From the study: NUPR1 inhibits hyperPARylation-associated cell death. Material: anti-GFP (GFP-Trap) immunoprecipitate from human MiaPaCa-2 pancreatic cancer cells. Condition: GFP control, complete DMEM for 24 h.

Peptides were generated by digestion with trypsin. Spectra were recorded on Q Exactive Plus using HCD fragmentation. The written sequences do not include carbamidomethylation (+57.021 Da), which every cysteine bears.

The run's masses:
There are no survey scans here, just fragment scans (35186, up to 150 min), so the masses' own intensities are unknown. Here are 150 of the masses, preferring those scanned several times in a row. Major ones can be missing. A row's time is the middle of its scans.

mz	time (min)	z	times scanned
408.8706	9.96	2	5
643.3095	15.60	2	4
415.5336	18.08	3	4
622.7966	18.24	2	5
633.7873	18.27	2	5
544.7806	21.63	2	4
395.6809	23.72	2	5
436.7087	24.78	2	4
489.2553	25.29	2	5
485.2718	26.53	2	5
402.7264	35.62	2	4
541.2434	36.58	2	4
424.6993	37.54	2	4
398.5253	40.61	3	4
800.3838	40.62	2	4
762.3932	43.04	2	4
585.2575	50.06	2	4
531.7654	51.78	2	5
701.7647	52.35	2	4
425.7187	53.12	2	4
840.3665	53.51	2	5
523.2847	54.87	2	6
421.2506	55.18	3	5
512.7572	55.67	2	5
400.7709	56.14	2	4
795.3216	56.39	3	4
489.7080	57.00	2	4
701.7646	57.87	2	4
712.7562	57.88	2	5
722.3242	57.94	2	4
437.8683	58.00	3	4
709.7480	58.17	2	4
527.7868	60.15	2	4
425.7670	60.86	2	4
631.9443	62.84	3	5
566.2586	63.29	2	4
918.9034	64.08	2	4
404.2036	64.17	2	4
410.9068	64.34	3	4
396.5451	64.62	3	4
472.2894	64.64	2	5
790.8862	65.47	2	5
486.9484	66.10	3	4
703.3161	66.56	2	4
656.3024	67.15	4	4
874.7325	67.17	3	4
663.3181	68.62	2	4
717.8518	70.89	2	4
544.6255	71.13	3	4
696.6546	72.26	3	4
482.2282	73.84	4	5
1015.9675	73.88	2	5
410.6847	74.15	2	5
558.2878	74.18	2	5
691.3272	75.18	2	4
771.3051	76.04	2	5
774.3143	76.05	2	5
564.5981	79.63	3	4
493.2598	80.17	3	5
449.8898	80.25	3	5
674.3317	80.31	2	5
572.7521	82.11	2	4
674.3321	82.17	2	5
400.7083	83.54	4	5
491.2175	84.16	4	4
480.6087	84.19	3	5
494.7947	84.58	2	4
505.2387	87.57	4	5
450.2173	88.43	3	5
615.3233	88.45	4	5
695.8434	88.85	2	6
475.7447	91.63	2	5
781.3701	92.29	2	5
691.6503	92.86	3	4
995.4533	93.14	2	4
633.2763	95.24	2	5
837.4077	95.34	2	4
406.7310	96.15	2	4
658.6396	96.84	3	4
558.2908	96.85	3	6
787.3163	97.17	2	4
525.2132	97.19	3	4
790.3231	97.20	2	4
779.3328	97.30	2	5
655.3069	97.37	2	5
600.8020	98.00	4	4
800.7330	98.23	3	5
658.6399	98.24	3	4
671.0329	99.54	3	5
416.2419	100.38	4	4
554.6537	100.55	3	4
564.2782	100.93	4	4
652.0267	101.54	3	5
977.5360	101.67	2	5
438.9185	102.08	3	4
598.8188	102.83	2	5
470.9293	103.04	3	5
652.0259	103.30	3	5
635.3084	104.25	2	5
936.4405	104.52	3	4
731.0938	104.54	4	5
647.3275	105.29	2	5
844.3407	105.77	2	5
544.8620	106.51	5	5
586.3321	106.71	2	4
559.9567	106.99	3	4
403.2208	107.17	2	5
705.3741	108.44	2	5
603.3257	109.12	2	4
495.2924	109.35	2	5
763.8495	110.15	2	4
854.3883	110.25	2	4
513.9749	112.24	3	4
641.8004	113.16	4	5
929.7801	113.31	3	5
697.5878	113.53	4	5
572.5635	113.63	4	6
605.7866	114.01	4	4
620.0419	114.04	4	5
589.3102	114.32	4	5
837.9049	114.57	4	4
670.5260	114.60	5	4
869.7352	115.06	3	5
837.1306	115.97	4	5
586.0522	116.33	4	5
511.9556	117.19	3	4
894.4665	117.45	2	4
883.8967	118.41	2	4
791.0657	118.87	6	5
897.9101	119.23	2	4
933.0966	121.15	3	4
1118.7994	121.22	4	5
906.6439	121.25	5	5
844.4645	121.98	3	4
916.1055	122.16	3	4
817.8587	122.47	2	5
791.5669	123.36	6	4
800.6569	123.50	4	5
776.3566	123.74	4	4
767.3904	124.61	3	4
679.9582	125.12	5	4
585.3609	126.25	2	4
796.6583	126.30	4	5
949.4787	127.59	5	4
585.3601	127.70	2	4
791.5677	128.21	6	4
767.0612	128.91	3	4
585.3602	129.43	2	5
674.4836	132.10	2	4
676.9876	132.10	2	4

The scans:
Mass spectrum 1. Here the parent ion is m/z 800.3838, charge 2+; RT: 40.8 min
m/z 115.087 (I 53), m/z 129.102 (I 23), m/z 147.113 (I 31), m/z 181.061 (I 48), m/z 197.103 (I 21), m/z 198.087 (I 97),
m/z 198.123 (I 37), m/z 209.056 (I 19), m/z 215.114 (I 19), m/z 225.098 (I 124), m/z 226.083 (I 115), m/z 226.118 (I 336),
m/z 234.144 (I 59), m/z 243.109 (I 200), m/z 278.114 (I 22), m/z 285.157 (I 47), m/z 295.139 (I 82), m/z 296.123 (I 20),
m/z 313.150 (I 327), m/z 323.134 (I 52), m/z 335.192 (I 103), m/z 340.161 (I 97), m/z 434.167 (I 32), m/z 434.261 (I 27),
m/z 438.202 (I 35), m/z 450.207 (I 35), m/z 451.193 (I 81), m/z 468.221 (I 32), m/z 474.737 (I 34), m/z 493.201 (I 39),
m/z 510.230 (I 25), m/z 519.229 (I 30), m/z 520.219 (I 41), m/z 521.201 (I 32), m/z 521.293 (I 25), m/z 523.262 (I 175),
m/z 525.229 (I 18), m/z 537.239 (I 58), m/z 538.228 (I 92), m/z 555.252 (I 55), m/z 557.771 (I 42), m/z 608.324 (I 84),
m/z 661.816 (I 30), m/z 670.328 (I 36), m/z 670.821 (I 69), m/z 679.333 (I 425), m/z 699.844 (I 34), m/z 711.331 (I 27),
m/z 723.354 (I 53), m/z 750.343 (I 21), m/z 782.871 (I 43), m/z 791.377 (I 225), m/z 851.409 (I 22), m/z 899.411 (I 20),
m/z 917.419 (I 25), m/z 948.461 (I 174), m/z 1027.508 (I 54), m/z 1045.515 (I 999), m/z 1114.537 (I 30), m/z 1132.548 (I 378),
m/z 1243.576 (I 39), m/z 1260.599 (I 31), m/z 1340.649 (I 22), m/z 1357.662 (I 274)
Marked peaks: y1 +K = 147.11; y2 +S = 234.14; y3 +T = 335.19; y4 +V = 434.26; y5 +S = 521.29; y6 +S = 608.32; y7 +D = 723.35; y8 +Q = 851.41; y9 +P = 948.46; y9^2 = 474.74; y10 +P = 1045.52; y10^2 = 523.26; y11 +S = 1132.55; y12 +Q = 1260.60; y13 +P = 1357.66; y13^2 = 679.33; b2 +QN = 243.11; b3 +P = 340.16; b4 +Q = 468.22; b5 +S = 555.25; y1-18 = 129.10; y10-18 = 1027.51; y11-18 = 1114.54; y11-18^2 = 557.77; y12-17 = 1243.58; y13-18^2 = 670.33; y13-17^2 = 670.82; b2-18 = 225.10; b2-17 = 226.08; b3-17 = 323.13; b4-18 = 450.21; b4-17 = 451.19; b5-18 = 537.24; b5-17 = 538.23; a2 = 215.11; precursor-18^2 = 791.38; int(PQ-28) = 198.12; int(PQ) = 226.12; int(PQS-18) = 295.14; int(PQS) = 313.15; int(PPQDS) = 525.23
Possible peptides:
1. QNPQSPPQDSSVTSK, 0.99

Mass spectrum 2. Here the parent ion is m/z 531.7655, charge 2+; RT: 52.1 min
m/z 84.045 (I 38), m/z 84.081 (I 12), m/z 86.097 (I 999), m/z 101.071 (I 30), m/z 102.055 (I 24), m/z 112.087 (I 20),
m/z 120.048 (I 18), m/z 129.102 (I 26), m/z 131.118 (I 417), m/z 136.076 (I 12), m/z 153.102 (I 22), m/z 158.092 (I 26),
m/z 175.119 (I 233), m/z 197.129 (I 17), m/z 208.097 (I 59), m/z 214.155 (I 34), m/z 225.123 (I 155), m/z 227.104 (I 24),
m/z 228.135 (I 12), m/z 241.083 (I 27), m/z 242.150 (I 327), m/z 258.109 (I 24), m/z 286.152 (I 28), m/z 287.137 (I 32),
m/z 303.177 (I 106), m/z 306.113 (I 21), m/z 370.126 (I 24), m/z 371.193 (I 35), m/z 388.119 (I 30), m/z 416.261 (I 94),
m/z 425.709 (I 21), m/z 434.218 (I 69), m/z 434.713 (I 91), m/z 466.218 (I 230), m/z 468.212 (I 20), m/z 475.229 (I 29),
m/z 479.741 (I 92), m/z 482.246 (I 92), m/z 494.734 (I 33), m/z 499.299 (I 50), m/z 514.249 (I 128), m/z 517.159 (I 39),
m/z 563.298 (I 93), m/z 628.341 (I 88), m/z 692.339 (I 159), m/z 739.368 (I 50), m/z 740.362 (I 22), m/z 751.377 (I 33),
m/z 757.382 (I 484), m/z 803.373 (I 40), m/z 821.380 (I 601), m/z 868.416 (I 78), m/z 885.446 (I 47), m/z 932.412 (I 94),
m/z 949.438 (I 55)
Marked peaks: y1 +R = 175.12; y2 +Q = 303.18; y3 +L = 416.26; y4 +M(+15.99) = 563.30; y5 +E = 692.34; y6 +E = 821.38; y7 +Q = 949.44; b2 +LQ = 242.15; b3 +E = 371.19; y1-17 = 158.09; y2-17 = 286.15; y4-64 = 499.30; y5-64 = 628.34; y6-64 = 757.38; y6-18 = 803.37; y7-64 = 885.45; y7-17 = 932.41; y7-18^2 = 466.22; b2-17 = 225.12; a2 = 214.16; int(QE) = 258.11; immonium E-18 = 84.05; immonium L/I = 86.10; immonium Q = 101.07; immonium E = 102.06; immonium R-17 = 112.09
Possible peptides:
1. LQEEM(+15.99)LQR, 0.99

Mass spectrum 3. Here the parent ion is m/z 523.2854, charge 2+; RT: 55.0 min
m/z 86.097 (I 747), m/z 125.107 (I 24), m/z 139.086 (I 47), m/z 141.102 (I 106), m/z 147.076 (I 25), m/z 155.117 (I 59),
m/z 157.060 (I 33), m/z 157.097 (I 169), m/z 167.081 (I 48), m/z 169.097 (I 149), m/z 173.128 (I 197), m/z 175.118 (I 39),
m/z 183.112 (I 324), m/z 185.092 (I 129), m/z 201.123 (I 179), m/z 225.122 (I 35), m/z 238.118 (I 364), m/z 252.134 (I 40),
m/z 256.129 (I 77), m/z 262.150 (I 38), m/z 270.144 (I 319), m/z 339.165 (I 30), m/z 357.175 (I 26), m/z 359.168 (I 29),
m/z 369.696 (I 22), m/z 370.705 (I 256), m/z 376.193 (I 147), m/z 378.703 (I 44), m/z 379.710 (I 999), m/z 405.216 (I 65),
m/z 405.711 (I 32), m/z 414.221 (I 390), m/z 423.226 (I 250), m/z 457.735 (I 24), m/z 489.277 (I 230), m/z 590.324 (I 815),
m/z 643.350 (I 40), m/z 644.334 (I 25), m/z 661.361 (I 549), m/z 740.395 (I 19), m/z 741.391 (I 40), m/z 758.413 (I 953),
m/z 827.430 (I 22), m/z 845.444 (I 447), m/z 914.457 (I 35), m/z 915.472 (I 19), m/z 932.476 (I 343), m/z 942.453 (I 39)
Marked peaks: y1 +R = 175.12; y2 +S = 262.15; y3 +N = 376.19; y4 +L = 489.28; y5 +T = 590.32; y6 +A = 661.36; y7 +P = 758.41; y7^2 = 379.71; y8 +S = 845.44; y8^2 = 423.23; y9 +S = 932.48; b2 +LS = 201.12; y3-17 = 359.17; y6-18 = 643.35; y6-17 = 644.33; y7-17 = 741.39; y7-18^2 = 370.71; y8-18 = 827.43; y8-18^2 = 414.22; y9-18^2 = 457.74; b2-18 = 183.11; b3-18 = 270.14; a2 = 173.13; int(PA-28) = 141.10; int(SP-28) = 157.10; int(SP-18) = 167.08; int(PA) = 169.10; int(SP) = 185.09; int(SPA-18) = 238.12; int(SPA) = 256.13; int(SPAT) = 357.18; immonium L/I = 86.10
Possible peptides:
1. LSSPATLNSR, 0.99

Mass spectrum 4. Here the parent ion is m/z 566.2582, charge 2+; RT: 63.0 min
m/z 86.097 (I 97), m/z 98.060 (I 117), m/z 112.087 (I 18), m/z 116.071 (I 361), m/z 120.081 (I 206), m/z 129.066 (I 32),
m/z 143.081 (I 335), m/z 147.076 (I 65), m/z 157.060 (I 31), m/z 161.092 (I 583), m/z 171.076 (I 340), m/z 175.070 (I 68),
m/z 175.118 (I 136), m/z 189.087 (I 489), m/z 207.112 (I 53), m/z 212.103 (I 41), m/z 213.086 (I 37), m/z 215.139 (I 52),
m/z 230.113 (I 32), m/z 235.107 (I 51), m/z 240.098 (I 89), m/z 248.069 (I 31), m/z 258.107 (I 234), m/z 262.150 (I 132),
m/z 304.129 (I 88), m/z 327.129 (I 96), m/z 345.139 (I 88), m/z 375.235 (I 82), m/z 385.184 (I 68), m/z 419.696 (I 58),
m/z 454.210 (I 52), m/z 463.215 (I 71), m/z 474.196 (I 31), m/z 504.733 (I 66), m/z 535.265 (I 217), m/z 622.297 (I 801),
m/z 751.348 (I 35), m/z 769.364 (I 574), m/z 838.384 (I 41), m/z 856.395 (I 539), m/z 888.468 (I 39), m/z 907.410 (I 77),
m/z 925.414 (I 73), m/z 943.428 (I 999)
Marked peaks: y1 +R = 175.12; y2 +S = 262.15; y3 +L = 375.24; y4 +C = 535.27; y5 +S = 622.30; y6 +F = 769.36; y6^2 = 385.18; y7 +S = 856.40; y8 +S = 943.43; b2 +ST = 189.09; y6-18 = 751.35; y7-18 = 838.38; y7-18^2 = 419.70; y8-18 = 925.41; y8-18^2 = 463.22; b2-18 = 171.08; b3-18 = 258.11; b4-18 = 345.14; a2 = 161.09; int(SS-28) = 147.08; int(SS-18) = 157.06; int(SS) = 175.07; int(SF-28) = 207.11; int(SF) = 235.11; int(SC) = 248.07; immonium L/I = 86.10; immonium R-17 = 112.09; immonium F = 120.08
Possible peptides:
1. STSSFSCLSR, 0.99

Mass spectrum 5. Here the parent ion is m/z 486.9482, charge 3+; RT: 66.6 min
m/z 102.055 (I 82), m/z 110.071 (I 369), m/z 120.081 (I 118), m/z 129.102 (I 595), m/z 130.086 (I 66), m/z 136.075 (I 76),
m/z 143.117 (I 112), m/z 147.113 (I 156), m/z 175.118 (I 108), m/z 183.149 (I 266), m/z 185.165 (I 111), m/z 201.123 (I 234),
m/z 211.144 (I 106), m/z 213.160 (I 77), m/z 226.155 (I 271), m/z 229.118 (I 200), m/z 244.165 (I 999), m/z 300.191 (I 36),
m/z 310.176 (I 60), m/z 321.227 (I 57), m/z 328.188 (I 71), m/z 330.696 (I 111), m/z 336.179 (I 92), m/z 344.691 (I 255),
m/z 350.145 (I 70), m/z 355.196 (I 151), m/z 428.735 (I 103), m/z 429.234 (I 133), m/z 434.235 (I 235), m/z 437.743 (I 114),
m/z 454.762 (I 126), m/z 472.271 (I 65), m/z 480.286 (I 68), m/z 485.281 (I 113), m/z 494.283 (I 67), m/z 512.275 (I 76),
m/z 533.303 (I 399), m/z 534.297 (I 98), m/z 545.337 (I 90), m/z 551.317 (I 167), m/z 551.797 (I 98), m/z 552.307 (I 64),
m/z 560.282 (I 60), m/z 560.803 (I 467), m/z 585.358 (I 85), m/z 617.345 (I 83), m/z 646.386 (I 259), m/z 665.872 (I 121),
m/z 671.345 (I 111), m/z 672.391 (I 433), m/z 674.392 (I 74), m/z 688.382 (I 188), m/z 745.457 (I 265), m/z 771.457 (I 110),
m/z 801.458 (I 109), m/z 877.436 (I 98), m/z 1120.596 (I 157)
Marked peaks: y1 +K = 147.11; y2 +P = 244.17; y4 +VE = 472.27; y5 +I = 585.36; y6 +S = 672.39; y7 +V = 771.46; y8^2 +H = 454.76; y9^2 +D = 512.28; y10 +P = 1120.60; y10^2 = 560.80; y11^2 +L = 617.35; y12^2 +P = 665.87; b2 +KP = 226.16; b5 +LPD = 551.32; b6 +H = 688.38; b6^2 = 344.69; b8^2 +VS = 437.74; b9^2 +I = 494.28; y1-18 = 129.10; y1-17 = 130.09; y3-18 = 355.20; y6-17^2 = 328.19; y10-18^2 = 551.80; b3-18 = 321.23; b5-18 = 533.30; b5-17 = 534.30; b6-17 = 671.35; b6-17^2 = 336.18; b8-18^2 = 428.74; b9-18^2 = 485.28; int(PL-28) = 183.15; int(IV-28) = 185.17; int(SI) = 201.12; int(PL) = 211.14; int(IV) = 213.16; int(VE) = 229.12; int(VSI) = 300.19; int(PDH) = 350.15; int(SIVE) = 429.23; int(PLPDH) = 560.28; immonium E = 102.06; immonium H = 110.07
Possible peptides:
1. KPLPDHVSIVEPK, 0.99

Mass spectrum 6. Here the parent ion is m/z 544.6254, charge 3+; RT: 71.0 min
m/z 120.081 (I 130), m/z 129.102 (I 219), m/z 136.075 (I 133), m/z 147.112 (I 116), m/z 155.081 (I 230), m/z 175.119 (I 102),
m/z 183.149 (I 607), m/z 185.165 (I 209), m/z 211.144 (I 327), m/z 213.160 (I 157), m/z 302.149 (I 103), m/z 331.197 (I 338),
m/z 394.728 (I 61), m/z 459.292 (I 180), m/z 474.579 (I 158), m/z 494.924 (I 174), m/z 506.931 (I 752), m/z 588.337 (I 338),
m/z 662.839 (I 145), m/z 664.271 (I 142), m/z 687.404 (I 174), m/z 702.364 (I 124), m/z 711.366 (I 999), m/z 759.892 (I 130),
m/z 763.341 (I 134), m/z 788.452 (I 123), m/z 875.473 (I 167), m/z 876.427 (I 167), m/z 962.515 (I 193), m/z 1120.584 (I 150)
Marked peaks: y1 +K = 147.11; y3 +PS = 331.20; y4 +K = 459.29; y5 +E = 588.34; y6 +V = 687.40; y7 +T = 788.45; y7^2 = 394.73; y9 +SS = 962.52; y11 +SA = 1120.58; y13^2 +GF = 662.84; y14^2 +P = 711.37; y14^3 = 474.58; y15^2 +P = 759.89; y15^3 = 506.93; b2 +LP = 211.14; y1-18 = 129.10; y14-18^2 = 702.36; a2 = 183.15; int(PG) = 155.08; int(PGF) = 302.15; immonium F = 120.08
Possible peptides:
1. LPPGFSASSTVEKPSK, 0.99

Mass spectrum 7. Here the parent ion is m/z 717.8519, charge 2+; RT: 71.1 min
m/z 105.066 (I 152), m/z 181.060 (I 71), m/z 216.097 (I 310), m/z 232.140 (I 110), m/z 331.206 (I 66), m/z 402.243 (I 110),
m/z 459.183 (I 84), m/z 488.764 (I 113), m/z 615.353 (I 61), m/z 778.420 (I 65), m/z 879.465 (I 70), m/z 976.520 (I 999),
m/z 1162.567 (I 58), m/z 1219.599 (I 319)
Marked peaks: y2 +GR = 232.14; y3 +V = 331.21; y4 +A = 402.24; y6 +NV = 615.35; y7 +Y = 778.42; y8 +T = 879.47; y9 +P = 976.52; y9^2 = 488.76; y11 +GE = 1162.57; y12 +G = 1219.60; b2 +SQ = 216.10; b5 +GGE = 459.18
Possible peptides:
1. SQGGEPTYNVAVGR, 0.99

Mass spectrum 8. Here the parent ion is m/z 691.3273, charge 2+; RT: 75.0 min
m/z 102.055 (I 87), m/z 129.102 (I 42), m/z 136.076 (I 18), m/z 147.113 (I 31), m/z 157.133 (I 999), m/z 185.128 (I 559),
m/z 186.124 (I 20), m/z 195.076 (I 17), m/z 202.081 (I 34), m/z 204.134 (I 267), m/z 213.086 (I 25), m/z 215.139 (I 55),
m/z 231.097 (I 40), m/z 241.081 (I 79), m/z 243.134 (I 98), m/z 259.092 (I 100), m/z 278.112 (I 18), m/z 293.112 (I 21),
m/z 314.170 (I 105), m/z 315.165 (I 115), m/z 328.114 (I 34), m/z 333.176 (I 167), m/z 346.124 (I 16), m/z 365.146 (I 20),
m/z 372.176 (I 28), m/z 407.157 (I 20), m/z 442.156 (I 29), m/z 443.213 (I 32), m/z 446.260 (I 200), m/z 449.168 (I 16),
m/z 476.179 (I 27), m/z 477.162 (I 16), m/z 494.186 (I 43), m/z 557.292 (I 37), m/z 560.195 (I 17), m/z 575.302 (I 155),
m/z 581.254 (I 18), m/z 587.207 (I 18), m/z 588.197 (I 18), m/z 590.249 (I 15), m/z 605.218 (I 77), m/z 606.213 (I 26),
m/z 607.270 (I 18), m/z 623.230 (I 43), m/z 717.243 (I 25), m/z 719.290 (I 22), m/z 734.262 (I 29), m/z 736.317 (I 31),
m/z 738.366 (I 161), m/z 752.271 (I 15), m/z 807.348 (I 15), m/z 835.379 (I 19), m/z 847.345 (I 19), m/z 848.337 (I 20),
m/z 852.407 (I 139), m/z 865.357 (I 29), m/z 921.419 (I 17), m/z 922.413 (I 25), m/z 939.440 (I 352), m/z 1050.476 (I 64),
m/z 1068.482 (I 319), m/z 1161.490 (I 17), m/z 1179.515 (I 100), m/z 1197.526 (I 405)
Marked peaks: y1 +K = 147.11; y2 +G = 204.13; y3 +E = 333.18; y4 +L = 446.26; y5 +E = 575.30; y6 +Y = 738.37; y7 +N = 852.41; y8 +S = 939.44; y9 +E = 1068.48; y10 +E = 1197.53; b2 +AL = 185.13; b3 +E = 314.17; b4 +E = 443.21; b7 +SNY = 807.35; y1-18 = 129.10; y2-18 = 186.12; y3-18 = 315.17; y5-18 = 557.29; y7-17 = 835.38; y8-17 = 922.41; y9-18 = 1050.48; y10-18 = 1179.52; b10-17 = 1161.49; a2 = 157.13; int(SN) = 202.08; int(LE-28) = 215.14; int(EE-28) = 231.10; int(EE-18) = 241.08; int(LE) = 243.13; int(EE) = 259.09; int(NY) = 278.11; int(YE) = 293.11; int(EES-18) = 328.11; int(EES) = 346.12; int(SNY) = 365.15; int(LEE) = 372.18; int(NYE) = 407.16; int(ESNY) = 494.19; immonium E = 102.06; immonium Y = 136.08
Possible peptides:
1. ALEESNYELEGK, 0.99

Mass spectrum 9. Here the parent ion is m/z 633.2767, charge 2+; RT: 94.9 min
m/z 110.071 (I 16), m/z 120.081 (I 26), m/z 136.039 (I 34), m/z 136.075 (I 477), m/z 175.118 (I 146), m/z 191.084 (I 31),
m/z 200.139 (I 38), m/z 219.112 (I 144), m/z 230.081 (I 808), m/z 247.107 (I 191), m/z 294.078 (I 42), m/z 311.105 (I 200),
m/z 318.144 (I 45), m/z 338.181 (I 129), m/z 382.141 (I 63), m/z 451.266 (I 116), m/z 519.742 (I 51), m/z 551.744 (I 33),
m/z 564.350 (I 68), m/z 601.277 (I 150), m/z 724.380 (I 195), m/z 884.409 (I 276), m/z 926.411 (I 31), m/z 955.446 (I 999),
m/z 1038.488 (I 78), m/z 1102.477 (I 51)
Marked peaks: y1 +R = 175.12; y2 +Y = 338.18; y3 +L = 451.27; y4 +L = 564.35; y5 +C = 724.38; y6 +C = 884.41; y7 +A = 955.45; y8 +M(+15.99) = 1102.48; y8^2 = 551.74; b2 +YM(+15.99) = 311.11; b3 +A = 382.14; y8-64 = 1038.49; y8-64^2 = 519.74; b2-64 = 247.11; b3-64 = 318.14; precursor-64^2 = 601.28; immonium Y = 136.08
Possible peptides:
1. YM(+15.99)ACCLLYR, 0.99

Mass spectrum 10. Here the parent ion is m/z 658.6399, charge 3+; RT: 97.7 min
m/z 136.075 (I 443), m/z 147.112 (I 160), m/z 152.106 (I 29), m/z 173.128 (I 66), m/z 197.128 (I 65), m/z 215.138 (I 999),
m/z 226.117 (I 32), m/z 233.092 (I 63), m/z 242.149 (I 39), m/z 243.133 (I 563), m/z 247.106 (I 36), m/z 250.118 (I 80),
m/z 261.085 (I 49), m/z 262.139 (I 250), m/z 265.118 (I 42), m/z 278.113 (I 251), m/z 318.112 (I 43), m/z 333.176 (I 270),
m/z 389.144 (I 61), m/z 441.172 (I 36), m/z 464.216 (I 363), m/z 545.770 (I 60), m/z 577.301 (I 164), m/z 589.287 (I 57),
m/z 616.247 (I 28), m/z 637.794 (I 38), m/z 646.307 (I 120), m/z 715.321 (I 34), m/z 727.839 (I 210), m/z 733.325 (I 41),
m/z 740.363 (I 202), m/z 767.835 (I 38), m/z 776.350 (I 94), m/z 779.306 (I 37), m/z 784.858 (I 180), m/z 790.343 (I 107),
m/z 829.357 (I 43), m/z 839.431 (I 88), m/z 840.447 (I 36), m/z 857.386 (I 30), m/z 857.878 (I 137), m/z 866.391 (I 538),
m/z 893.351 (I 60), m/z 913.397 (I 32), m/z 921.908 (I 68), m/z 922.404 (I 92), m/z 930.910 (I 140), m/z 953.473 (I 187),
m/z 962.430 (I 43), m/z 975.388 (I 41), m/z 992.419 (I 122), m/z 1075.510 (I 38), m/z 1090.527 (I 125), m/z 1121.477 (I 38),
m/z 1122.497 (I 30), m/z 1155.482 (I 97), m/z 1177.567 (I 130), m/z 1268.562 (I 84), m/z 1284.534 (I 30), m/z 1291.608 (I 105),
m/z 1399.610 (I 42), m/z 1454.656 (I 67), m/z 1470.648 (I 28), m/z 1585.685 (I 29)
Marked peaks: y1 +K = 147.11; y2 +D = 262.14; y3 +A = 333.18; y4 +M = 464.22; y5 +I = 577.30; y6 +Y = 740.36; y7 +V = 839.43; y8 +N = 953.47; y9 +H = 1090.53; y9^2 = 545.77; y10 +S = 1177.57; y10^2 = 589.29; y11 +N = 1291.61; y11^2 = 646.31; y12^2 +Y = 727.84; y13^2 +N = 784.86; y14^2 +Y = 866.39; y15^2 +E = 930.91; b2 +LE = 243.13; y11-17^2 = 637.79; y13-17^2 = 776.35; y14-18^2 = 857.39; y14-17^2 = 857.88; y15-18^2 = 921.91; y15-17^2 = 922.40; a2 = 215.14; int(YN-28) = 250.12; int(YN) = 278.11; int(MAD) = 318.11; int(YNY) = 441.17; immonium Y = 136.08
Possible peptides:
1. LEYNYNSHNVYIMADK, 0.99

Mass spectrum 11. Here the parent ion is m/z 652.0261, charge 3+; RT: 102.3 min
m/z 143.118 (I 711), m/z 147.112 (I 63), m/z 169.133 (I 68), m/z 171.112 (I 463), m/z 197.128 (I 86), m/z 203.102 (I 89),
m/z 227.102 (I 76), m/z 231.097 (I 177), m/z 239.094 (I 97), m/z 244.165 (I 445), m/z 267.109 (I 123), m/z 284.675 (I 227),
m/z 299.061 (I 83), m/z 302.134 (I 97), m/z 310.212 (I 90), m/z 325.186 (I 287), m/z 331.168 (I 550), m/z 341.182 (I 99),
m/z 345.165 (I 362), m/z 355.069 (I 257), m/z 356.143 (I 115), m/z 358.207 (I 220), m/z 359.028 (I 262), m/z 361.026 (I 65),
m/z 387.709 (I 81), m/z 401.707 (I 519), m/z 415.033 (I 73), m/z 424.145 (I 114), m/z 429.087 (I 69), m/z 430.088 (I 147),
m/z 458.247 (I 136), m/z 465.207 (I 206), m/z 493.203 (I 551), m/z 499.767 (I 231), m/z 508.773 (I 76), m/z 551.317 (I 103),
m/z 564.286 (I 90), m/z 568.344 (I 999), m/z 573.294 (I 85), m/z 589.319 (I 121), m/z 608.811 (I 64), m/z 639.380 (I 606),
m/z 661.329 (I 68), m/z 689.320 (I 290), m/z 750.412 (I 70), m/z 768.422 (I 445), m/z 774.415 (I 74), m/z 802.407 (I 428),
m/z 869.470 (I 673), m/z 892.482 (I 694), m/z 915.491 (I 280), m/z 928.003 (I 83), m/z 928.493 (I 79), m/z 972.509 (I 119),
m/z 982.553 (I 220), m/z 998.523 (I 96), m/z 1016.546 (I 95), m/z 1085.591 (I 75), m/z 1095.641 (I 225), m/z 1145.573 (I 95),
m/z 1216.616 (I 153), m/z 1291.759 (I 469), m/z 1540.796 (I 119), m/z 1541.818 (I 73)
Marked peaks: y1 +K = 147.11; y2 +P = 244.17; y3 +N = 358.21; y5 +PL = 568.34; y5^2 = 284.68; y6 +A = 639.38; y7 +E = 768.42; y8 +T = 869.47; y9 +L = 982.55; y10 +L = 1095.64; y12 +PV = 1291.76; y16^2 = 892.48; y17^2 +A = 928.00; b2 +VA = 171.11; b9 = 972.51; b10 +L = 1085.59; y3-17 = 341.18; y5-17 = 551.32; y7-18 = 750.41; a2 = 143.12; int(PV-28) = 169.13; int(PV) = 197.13; int(TE-28) = 203.10; int(PE) = 227.10; int(TE) = 231.10; int(EH) = 267.11; int(TEA) = 302.13; int(PVL) = 310.21; int(PLN) = 325.19; int(PEE) = 356.14; int(PEEH) = 493.20; int(PEEHPV) = 689.32
Possible peptides:
1. VAPEEHPVLLTEAPLNPK, 0.95

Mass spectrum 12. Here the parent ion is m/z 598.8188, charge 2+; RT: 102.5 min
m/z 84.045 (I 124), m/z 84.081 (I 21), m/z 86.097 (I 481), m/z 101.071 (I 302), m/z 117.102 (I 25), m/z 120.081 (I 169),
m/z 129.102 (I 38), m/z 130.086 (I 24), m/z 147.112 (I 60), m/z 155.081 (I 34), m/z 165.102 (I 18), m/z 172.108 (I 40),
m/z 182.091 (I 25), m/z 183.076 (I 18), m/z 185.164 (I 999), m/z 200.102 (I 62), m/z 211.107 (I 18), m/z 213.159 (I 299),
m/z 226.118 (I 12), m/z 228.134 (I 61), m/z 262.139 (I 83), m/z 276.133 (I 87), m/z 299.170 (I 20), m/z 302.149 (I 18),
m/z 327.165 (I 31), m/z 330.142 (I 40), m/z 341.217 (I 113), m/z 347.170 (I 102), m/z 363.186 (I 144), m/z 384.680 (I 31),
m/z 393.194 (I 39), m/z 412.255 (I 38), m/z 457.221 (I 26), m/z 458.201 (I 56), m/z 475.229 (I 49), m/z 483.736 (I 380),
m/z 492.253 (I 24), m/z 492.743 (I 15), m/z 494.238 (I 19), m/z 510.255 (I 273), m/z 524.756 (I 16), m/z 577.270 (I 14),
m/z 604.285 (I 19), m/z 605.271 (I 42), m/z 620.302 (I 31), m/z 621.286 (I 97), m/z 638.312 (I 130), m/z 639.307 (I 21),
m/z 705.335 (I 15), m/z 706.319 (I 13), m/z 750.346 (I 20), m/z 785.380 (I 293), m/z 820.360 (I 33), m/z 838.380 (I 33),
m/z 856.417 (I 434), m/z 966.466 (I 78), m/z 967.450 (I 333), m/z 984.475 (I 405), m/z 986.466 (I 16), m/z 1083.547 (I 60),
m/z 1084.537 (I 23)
Marked peaks: y1 +K = 147.11; y2 +D = 262.14; y3 +T = 363.19; y4 +F = 510.26; y5 +Q = 638.31; y6 +F = 785.38; y6^2 = 393.19; y7 +A = 856.42; y8 +Q = 984.48; y8^2 = 492.74; y9 +V = 1083.55; b2 +LV = 213.16; b3 +Q = 341.22; b4 +A = 412.26; y1-18 = 129.10; y1-17 = 130.09; y5-18 = 620.30; y5-17 = 621.29; y6-17^2 = 384.68; y8-18 = 966.47; y8-17 = 967.45; y8-18^2 = 483.74; a2 = 185.16; int(QA-28) = 172.11; int(QA) = 200.10; int(VQ) = 228.13; int(FQ) = 276.13; int(VQA) = 299.17; int(QAF) = 347.17; int(QAFQ) = 475.23; int(AFQF) = 494.24; immonium Q-17 = 84.05; immonium K-17 = 84.08; immonium L/I = 86.10; immonium Q = 101.07; immonium F = 120.08
Possible peptides:
1. LVQAFQFTDK, 0.99

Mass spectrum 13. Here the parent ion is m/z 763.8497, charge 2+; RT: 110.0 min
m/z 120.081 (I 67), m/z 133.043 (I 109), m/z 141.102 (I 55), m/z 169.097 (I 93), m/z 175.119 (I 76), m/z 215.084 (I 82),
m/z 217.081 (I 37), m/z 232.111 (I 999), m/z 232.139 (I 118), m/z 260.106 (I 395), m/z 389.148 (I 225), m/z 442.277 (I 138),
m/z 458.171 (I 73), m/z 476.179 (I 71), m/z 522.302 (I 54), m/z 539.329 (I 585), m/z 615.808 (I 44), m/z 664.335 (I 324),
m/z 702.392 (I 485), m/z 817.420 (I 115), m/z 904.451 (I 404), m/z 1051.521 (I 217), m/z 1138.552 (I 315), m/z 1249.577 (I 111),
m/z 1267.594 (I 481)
Marked peaks: y1 +R = 175.12; y2 +G = 232.14; y4 +PL = 442.28; y5 +P = 539.33; y6 +Y = 702.39; y7 +D = 817.42; y8 +S = 904.45; y9 +F = 1051.52; y10 +S = 1138.55; y11 +E = 1267.59; b2 +CV = 260.11; b3 +E = 389.15; b4 +S = 476.18; y5-17 = 522.30; y11-18 = 1249.58; b4-18 = 458.17; a1 = 133.04; a2 = 232.11; int(ES) = 217.08; immonium F = 120.08
Possible peptides:
1. CVESFSDYPPLGR, 0.99

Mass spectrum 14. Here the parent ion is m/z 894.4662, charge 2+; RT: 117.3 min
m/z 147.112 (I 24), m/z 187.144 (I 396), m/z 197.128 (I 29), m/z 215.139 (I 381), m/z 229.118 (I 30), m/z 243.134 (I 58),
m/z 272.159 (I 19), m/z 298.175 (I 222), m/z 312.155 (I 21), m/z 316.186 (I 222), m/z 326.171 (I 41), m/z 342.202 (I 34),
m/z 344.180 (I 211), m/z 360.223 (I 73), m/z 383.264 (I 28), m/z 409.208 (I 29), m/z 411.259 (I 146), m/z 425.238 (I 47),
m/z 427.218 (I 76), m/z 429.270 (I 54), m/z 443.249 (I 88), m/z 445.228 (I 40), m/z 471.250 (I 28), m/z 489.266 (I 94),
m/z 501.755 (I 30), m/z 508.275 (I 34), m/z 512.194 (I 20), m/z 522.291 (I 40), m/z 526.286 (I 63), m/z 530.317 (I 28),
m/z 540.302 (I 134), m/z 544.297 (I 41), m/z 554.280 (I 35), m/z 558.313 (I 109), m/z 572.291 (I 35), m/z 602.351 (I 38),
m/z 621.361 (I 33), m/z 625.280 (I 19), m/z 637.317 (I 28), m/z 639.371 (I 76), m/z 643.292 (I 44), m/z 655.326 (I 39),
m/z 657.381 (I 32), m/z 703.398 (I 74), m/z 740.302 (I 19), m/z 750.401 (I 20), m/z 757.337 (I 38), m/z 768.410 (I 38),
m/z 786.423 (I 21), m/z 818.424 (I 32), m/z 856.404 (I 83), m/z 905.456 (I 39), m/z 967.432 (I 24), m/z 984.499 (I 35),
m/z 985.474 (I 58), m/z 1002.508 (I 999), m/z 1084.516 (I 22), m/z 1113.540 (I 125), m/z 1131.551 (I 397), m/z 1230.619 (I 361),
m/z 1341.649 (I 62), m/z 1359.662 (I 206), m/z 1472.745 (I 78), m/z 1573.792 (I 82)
Marked peaks: y1 +K = 147.11; y3 +NV = 360.22; y4 +E = 489.27; y5 +I = 602.35; y6 +T = 703.40; y7 +D = 818.42; y8 +S = 905.46; y9 +P = 1002.51; y9^2 = 501.76; y10 +E = 1131.55; y11 +V = 1230.62; y12 +E = 1359.66; y13 +L = 1472.75; y14 +T = 1573.79; b2 +TI = 215.14; b3 +T = 316.19; b4 +L = 429.27; b5 +E = 558.31; b6 +V = 657.38; b7 +E = 786.42; y9-18 = 984.50; y9-17 = 985.47; y10-18 = 1113.54; y12-18 = 1341.65; b2-18 = 197.13; b3-18 = 298.18; b4-18 = 411.26; b5-18 = 540.30; b6-18 = 639.37; b7-18 = 768.41; a2 = 187.14; a5 = 530.32; int(EV) = 229.12; int(LE) = 243.13; int(VEP) = 326.17; int(LEV) = 342.20; int(TLE) = 344.18; int(TLEV) = 443.25; int(PSDTIE) = 643.29
Possible peptides:
1. TITLEVEPSDTIENVK, 0.99

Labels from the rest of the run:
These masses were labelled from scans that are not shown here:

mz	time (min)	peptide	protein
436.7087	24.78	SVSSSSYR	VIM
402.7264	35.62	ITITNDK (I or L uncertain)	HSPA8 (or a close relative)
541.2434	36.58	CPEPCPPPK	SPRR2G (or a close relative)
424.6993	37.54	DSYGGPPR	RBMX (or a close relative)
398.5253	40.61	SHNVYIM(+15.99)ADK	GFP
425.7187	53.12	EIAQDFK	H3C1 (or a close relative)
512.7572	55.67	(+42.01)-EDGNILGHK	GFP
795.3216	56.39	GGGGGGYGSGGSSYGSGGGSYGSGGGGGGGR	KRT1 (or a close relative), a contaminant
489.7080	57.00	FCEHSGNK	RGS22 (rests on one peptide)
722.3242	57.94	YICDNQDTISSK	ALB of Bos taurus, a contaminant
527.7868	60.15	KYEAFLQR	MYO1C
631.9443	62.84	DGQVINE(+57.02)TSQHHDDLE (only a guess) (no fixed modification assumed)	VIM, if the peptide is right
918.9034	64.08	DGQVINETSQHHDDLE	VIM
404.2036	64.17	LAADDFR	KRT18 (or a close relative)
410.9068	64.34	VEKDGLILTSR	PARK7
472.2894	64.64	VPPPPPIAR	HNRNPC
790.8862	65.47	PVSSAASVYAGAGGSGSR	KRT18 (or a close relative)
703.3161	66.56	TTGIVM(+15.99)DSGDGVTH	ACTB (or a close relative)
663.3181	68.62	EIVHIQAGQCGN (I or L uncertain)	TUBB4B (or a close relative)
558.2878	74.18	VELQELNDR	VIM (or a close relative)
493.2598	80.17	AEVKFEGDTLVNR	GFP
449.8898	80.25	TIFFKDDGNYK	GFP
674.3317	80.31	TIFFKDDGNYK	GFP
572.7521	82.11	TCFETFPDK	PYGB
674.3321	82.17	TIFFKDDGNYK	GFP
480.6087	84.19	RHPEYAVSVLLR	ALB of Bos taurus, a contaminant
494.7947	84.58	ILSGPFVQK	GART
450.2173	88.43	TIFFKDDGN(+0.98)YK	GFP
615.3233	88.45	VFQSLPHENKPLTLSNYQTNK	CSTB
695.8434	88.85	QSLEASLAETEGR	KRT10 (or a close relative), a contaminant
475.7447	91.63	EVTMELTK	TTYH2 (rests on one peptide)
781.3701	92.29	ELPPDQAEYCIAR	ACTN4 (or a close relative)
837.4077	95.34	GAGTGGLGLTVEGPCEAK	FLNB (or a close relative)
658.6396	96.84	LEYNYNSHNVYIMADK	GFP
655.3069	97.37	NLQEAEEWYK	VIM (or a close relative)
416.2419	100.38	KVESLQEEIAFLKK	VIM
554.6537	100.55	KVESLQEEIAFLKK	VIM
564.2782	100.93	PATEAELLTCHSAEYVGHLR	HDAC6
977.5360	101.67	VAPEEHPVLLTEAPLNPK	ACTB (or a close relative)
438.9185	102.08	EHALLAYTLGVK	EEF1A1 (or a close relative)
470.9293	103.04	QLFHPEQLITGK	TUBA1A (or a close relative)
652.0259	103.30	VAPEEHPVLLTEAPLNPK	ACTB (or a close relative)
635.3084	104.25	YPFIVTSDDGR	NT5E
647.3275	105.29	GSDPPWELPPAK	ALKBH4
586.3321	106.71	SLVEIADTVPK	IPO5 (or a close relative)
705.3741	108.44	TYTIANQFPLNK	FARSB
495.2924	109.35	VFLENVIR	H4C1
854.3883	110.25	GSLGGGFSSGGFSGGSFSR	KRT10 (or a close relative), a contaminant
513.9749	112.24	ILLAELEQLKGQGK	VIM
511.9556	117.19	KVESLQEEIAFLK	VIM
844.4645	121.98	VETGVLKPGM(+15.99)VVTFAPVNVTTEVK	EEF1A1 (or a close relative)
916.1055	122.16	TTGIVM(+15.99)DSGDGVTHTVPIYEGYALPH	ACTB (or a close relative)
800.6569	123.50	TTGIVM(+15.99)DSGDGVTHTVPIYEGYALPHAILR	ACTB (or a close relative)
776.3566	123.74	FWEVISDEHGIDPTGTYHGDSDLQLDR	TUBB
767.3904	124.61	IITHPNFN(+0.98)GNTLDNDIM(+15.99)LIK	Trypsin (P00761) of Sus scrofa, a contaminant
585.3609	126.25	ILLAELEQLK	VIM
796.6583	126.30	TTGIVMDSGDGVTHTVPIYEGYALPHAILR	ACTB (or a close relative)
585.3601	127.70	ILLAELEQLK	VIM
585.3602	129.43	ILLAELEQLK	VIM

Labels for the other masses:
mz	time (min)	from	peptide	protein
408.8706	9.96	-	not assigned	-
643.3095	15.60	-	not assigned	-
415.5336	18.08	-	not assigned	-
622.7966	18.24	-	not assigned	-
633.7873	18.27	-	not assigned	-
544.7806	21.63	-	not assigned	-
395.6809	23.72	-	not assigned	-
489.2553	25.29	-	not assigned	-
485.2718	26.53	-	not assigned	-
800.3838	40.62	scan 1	QNPQSPPQDSSVTSK	HDAC6
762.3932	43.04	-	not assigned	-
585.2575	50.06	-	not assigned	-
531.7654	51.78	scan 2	LQEEM(+15.99)LQR	VIM
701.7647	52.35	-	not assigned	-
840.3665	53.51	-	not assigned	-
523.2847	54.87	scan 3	LSSPATLNSR	Trypsin (P00761) of Sus scrofa, a contaminant
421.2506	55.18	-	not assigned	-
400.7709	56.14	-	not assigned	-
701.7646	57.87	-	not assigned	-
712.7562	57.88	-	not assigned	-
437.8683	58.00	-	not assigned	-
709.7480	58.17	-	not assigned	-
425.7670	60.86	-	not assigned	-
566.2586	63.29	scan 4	STSSFSCLSR	KRT2 (or a close relative), a contaminant
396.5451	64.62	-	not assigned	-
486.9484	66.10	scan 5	KPLPDHVSIVEPK	RPS3
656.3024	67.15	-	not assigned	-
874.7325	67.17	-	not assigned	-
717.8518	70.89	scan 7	SQGGEPTYNVAVGR	PFN2
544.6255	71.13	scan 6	LPPGFSASSTVEKPSK	NUP155
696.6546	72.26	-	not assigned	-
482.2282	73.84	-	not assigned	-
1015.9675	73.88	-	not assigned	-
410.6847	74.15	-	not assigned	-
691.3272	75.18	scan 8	ALEESNYELEGK	KRT10 (or a close relative), a contaminant
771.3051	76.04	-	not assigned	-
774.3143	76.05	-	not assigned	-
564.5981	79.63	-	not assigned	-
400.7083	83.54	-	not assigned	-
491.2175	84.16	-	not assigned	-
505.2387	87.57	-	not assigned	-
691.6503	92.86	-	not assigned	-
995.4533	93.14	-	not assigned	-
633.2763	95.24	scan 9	YM(+15.99)ACCLLYR	TUBA1A (or a close relative)
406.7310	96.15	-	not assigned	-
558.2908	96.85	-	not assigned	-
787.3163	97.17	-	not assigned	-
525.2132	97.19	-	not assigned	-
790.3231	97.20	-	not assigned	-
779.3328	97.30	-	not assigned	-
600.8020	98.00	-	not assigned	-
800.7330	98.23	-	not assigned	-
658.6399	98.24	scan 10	LEYNYNSHNVYIMADK	GFP
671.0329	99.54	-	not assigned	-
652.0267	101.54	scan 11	VAPEEHPVLLTEAPLNPK	ACTB (or a close relative)
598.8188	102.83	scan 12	LVQAFQFTDK	PRDX1
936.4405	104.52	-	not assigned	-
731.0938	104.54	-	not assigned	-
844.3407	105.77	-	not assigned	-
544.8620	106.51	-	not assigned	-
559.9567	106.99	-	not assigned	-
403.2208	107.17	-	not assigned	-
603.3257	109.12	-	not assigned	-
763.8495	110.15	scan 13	CVESFSDYPPLGR	EEF1A1 (or a close relative)
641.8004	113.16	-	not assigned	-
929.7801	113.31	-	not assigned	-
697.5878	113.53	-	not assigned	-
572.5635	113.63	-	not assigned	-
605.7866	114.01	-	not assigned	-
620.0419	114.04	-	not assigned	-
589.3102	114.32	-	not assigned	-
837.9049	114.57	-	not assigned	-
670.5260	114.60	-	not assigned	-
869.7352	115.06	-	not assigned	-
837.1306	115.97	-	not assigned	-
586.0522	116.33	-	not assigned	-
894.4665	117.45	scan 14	TITLEVEPSDTIENVK	UBA52 (or a close relative)
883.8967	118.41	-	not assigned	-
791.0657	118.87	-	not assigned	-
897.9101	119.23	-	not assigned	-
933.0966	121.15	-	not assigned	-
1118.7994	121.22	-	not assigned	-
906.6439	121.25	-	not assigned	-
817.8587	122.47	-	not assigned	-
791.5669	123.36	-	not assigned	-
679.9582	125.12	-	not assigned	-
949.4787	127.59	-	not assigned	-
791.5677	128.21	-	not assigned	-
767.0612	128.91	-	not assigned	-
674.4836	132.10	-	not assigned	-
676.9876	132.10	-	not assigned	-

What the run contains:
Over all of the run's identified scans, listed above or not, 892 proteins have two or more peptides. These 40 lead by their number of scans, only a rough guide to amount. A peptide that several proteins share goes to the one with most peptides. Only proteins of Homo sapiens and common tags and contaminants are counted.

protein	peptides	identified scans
Green fluorescent protein (GFP, P42212, Aequorea victoria)	27	463
Actin, cytoplasmic 1 (ACTB, P60709) (or a close relative)	37	404
Vimentin (VIM, P08670)	54	308
Keratin, type II cytoskeletal 1 (KRT1, P04264), a common contaminant	49	199
Keratin, type I cytoskeletal 9 (KRT9, P35527), a common contaminant	35	141
Trypsin (P00761, Sus scrofa), a common contaminant	17	138
Plectin (PLEC, Q15149)	99	110
Keratin, type I cytoskeletal 10 (KRT10, P13645), a common contaminant	28	110
Tubulin beta-4B chain (TUBB4B, P68371)	25	108
Heat shock cognate 71 kDa protein (HSPA8, P11142)	32	107
Fatty acid synthase (FASN, P49327)	55	89
Keratin, type II cytoskeletal 8 (KRT8, P05787)	28	87
Glycogen phosphorylase, brain form (PYGB, P11216)	38	84
LIM domain and actin-binding protein 1 (LIMA1, Q9UHB6)	38	82
Peroxiredoxin-1 (PRDX1, Q06830)	16	75
Tubulin alpha-1A chain (TUBA1A, Q71U36) (or a close relative)	24	70
Keratin, type I cytoskeletal 18 (KRT18, P05783)	24	67
Elongation factor 1-alpha 1 (EEF1A1, P68104) (or a close relative)	18	61
Keratin, type II cytoskeletal 2 epidermal (KRT2, P35908), a common contaminant	27	59
Keratin, type I cytoskeletal 16 (KRT16, P08779), a common contaminant	28	56
Multifunctional protein CAD (CAD, P27708)	42	55
Dynamin-like GTPase OPA1, mitochondrial (OPA1, O60313)	33	53
Alpha-actinin-4 (ACTN4, O43707)	31	53
Neuroblast differentiation-associated protein AHNAK (AHNAK, Q09666)	46	52
Albumin (ALB, P02769, Bos taurus), a common contaminant	32	52
Elongation factor 2 (EEF2, P13639)	27	49
Keratin, type II cytoskeletal 5 (KRT5, P13647), a common contaminant	26	48
Annexin A2 (ANXA2, P07355)	23	48
Heat shock protein HSP 90-beta (HSP90AB1, P08238)	29	47
Trifunctional purine biosynthetic protein adenosine-3 (GART, P22102)	31	46
Phenylalanine--tRNA ligase beta subunit (FARSB, Q9NSD9)	25	46
Stress-70 protein, mitochondrial (HSPA9, P38646)	26	45
F-actin-capping protein subunit beta (CAPZB, P47756)	19	45
Amyloid protein-binding protein 2 (APPBP2, Q92624)	26	42
Protein deacetylase HDAC6 (HDAC6, Q9UBN7)	20	42
Unconventional myosin-Ic (MYO1C, O00159)	25	41
CTP synthase 1 (CTPS1, P17812)	24	41
Keratin, type II cytoskeletal 6C (KRT6C, P48668), a common contaminant	21	41
Filamin-B (FLNB, O75369)	36	40
Prelamin-A/C (LMNA, P02545)	26	39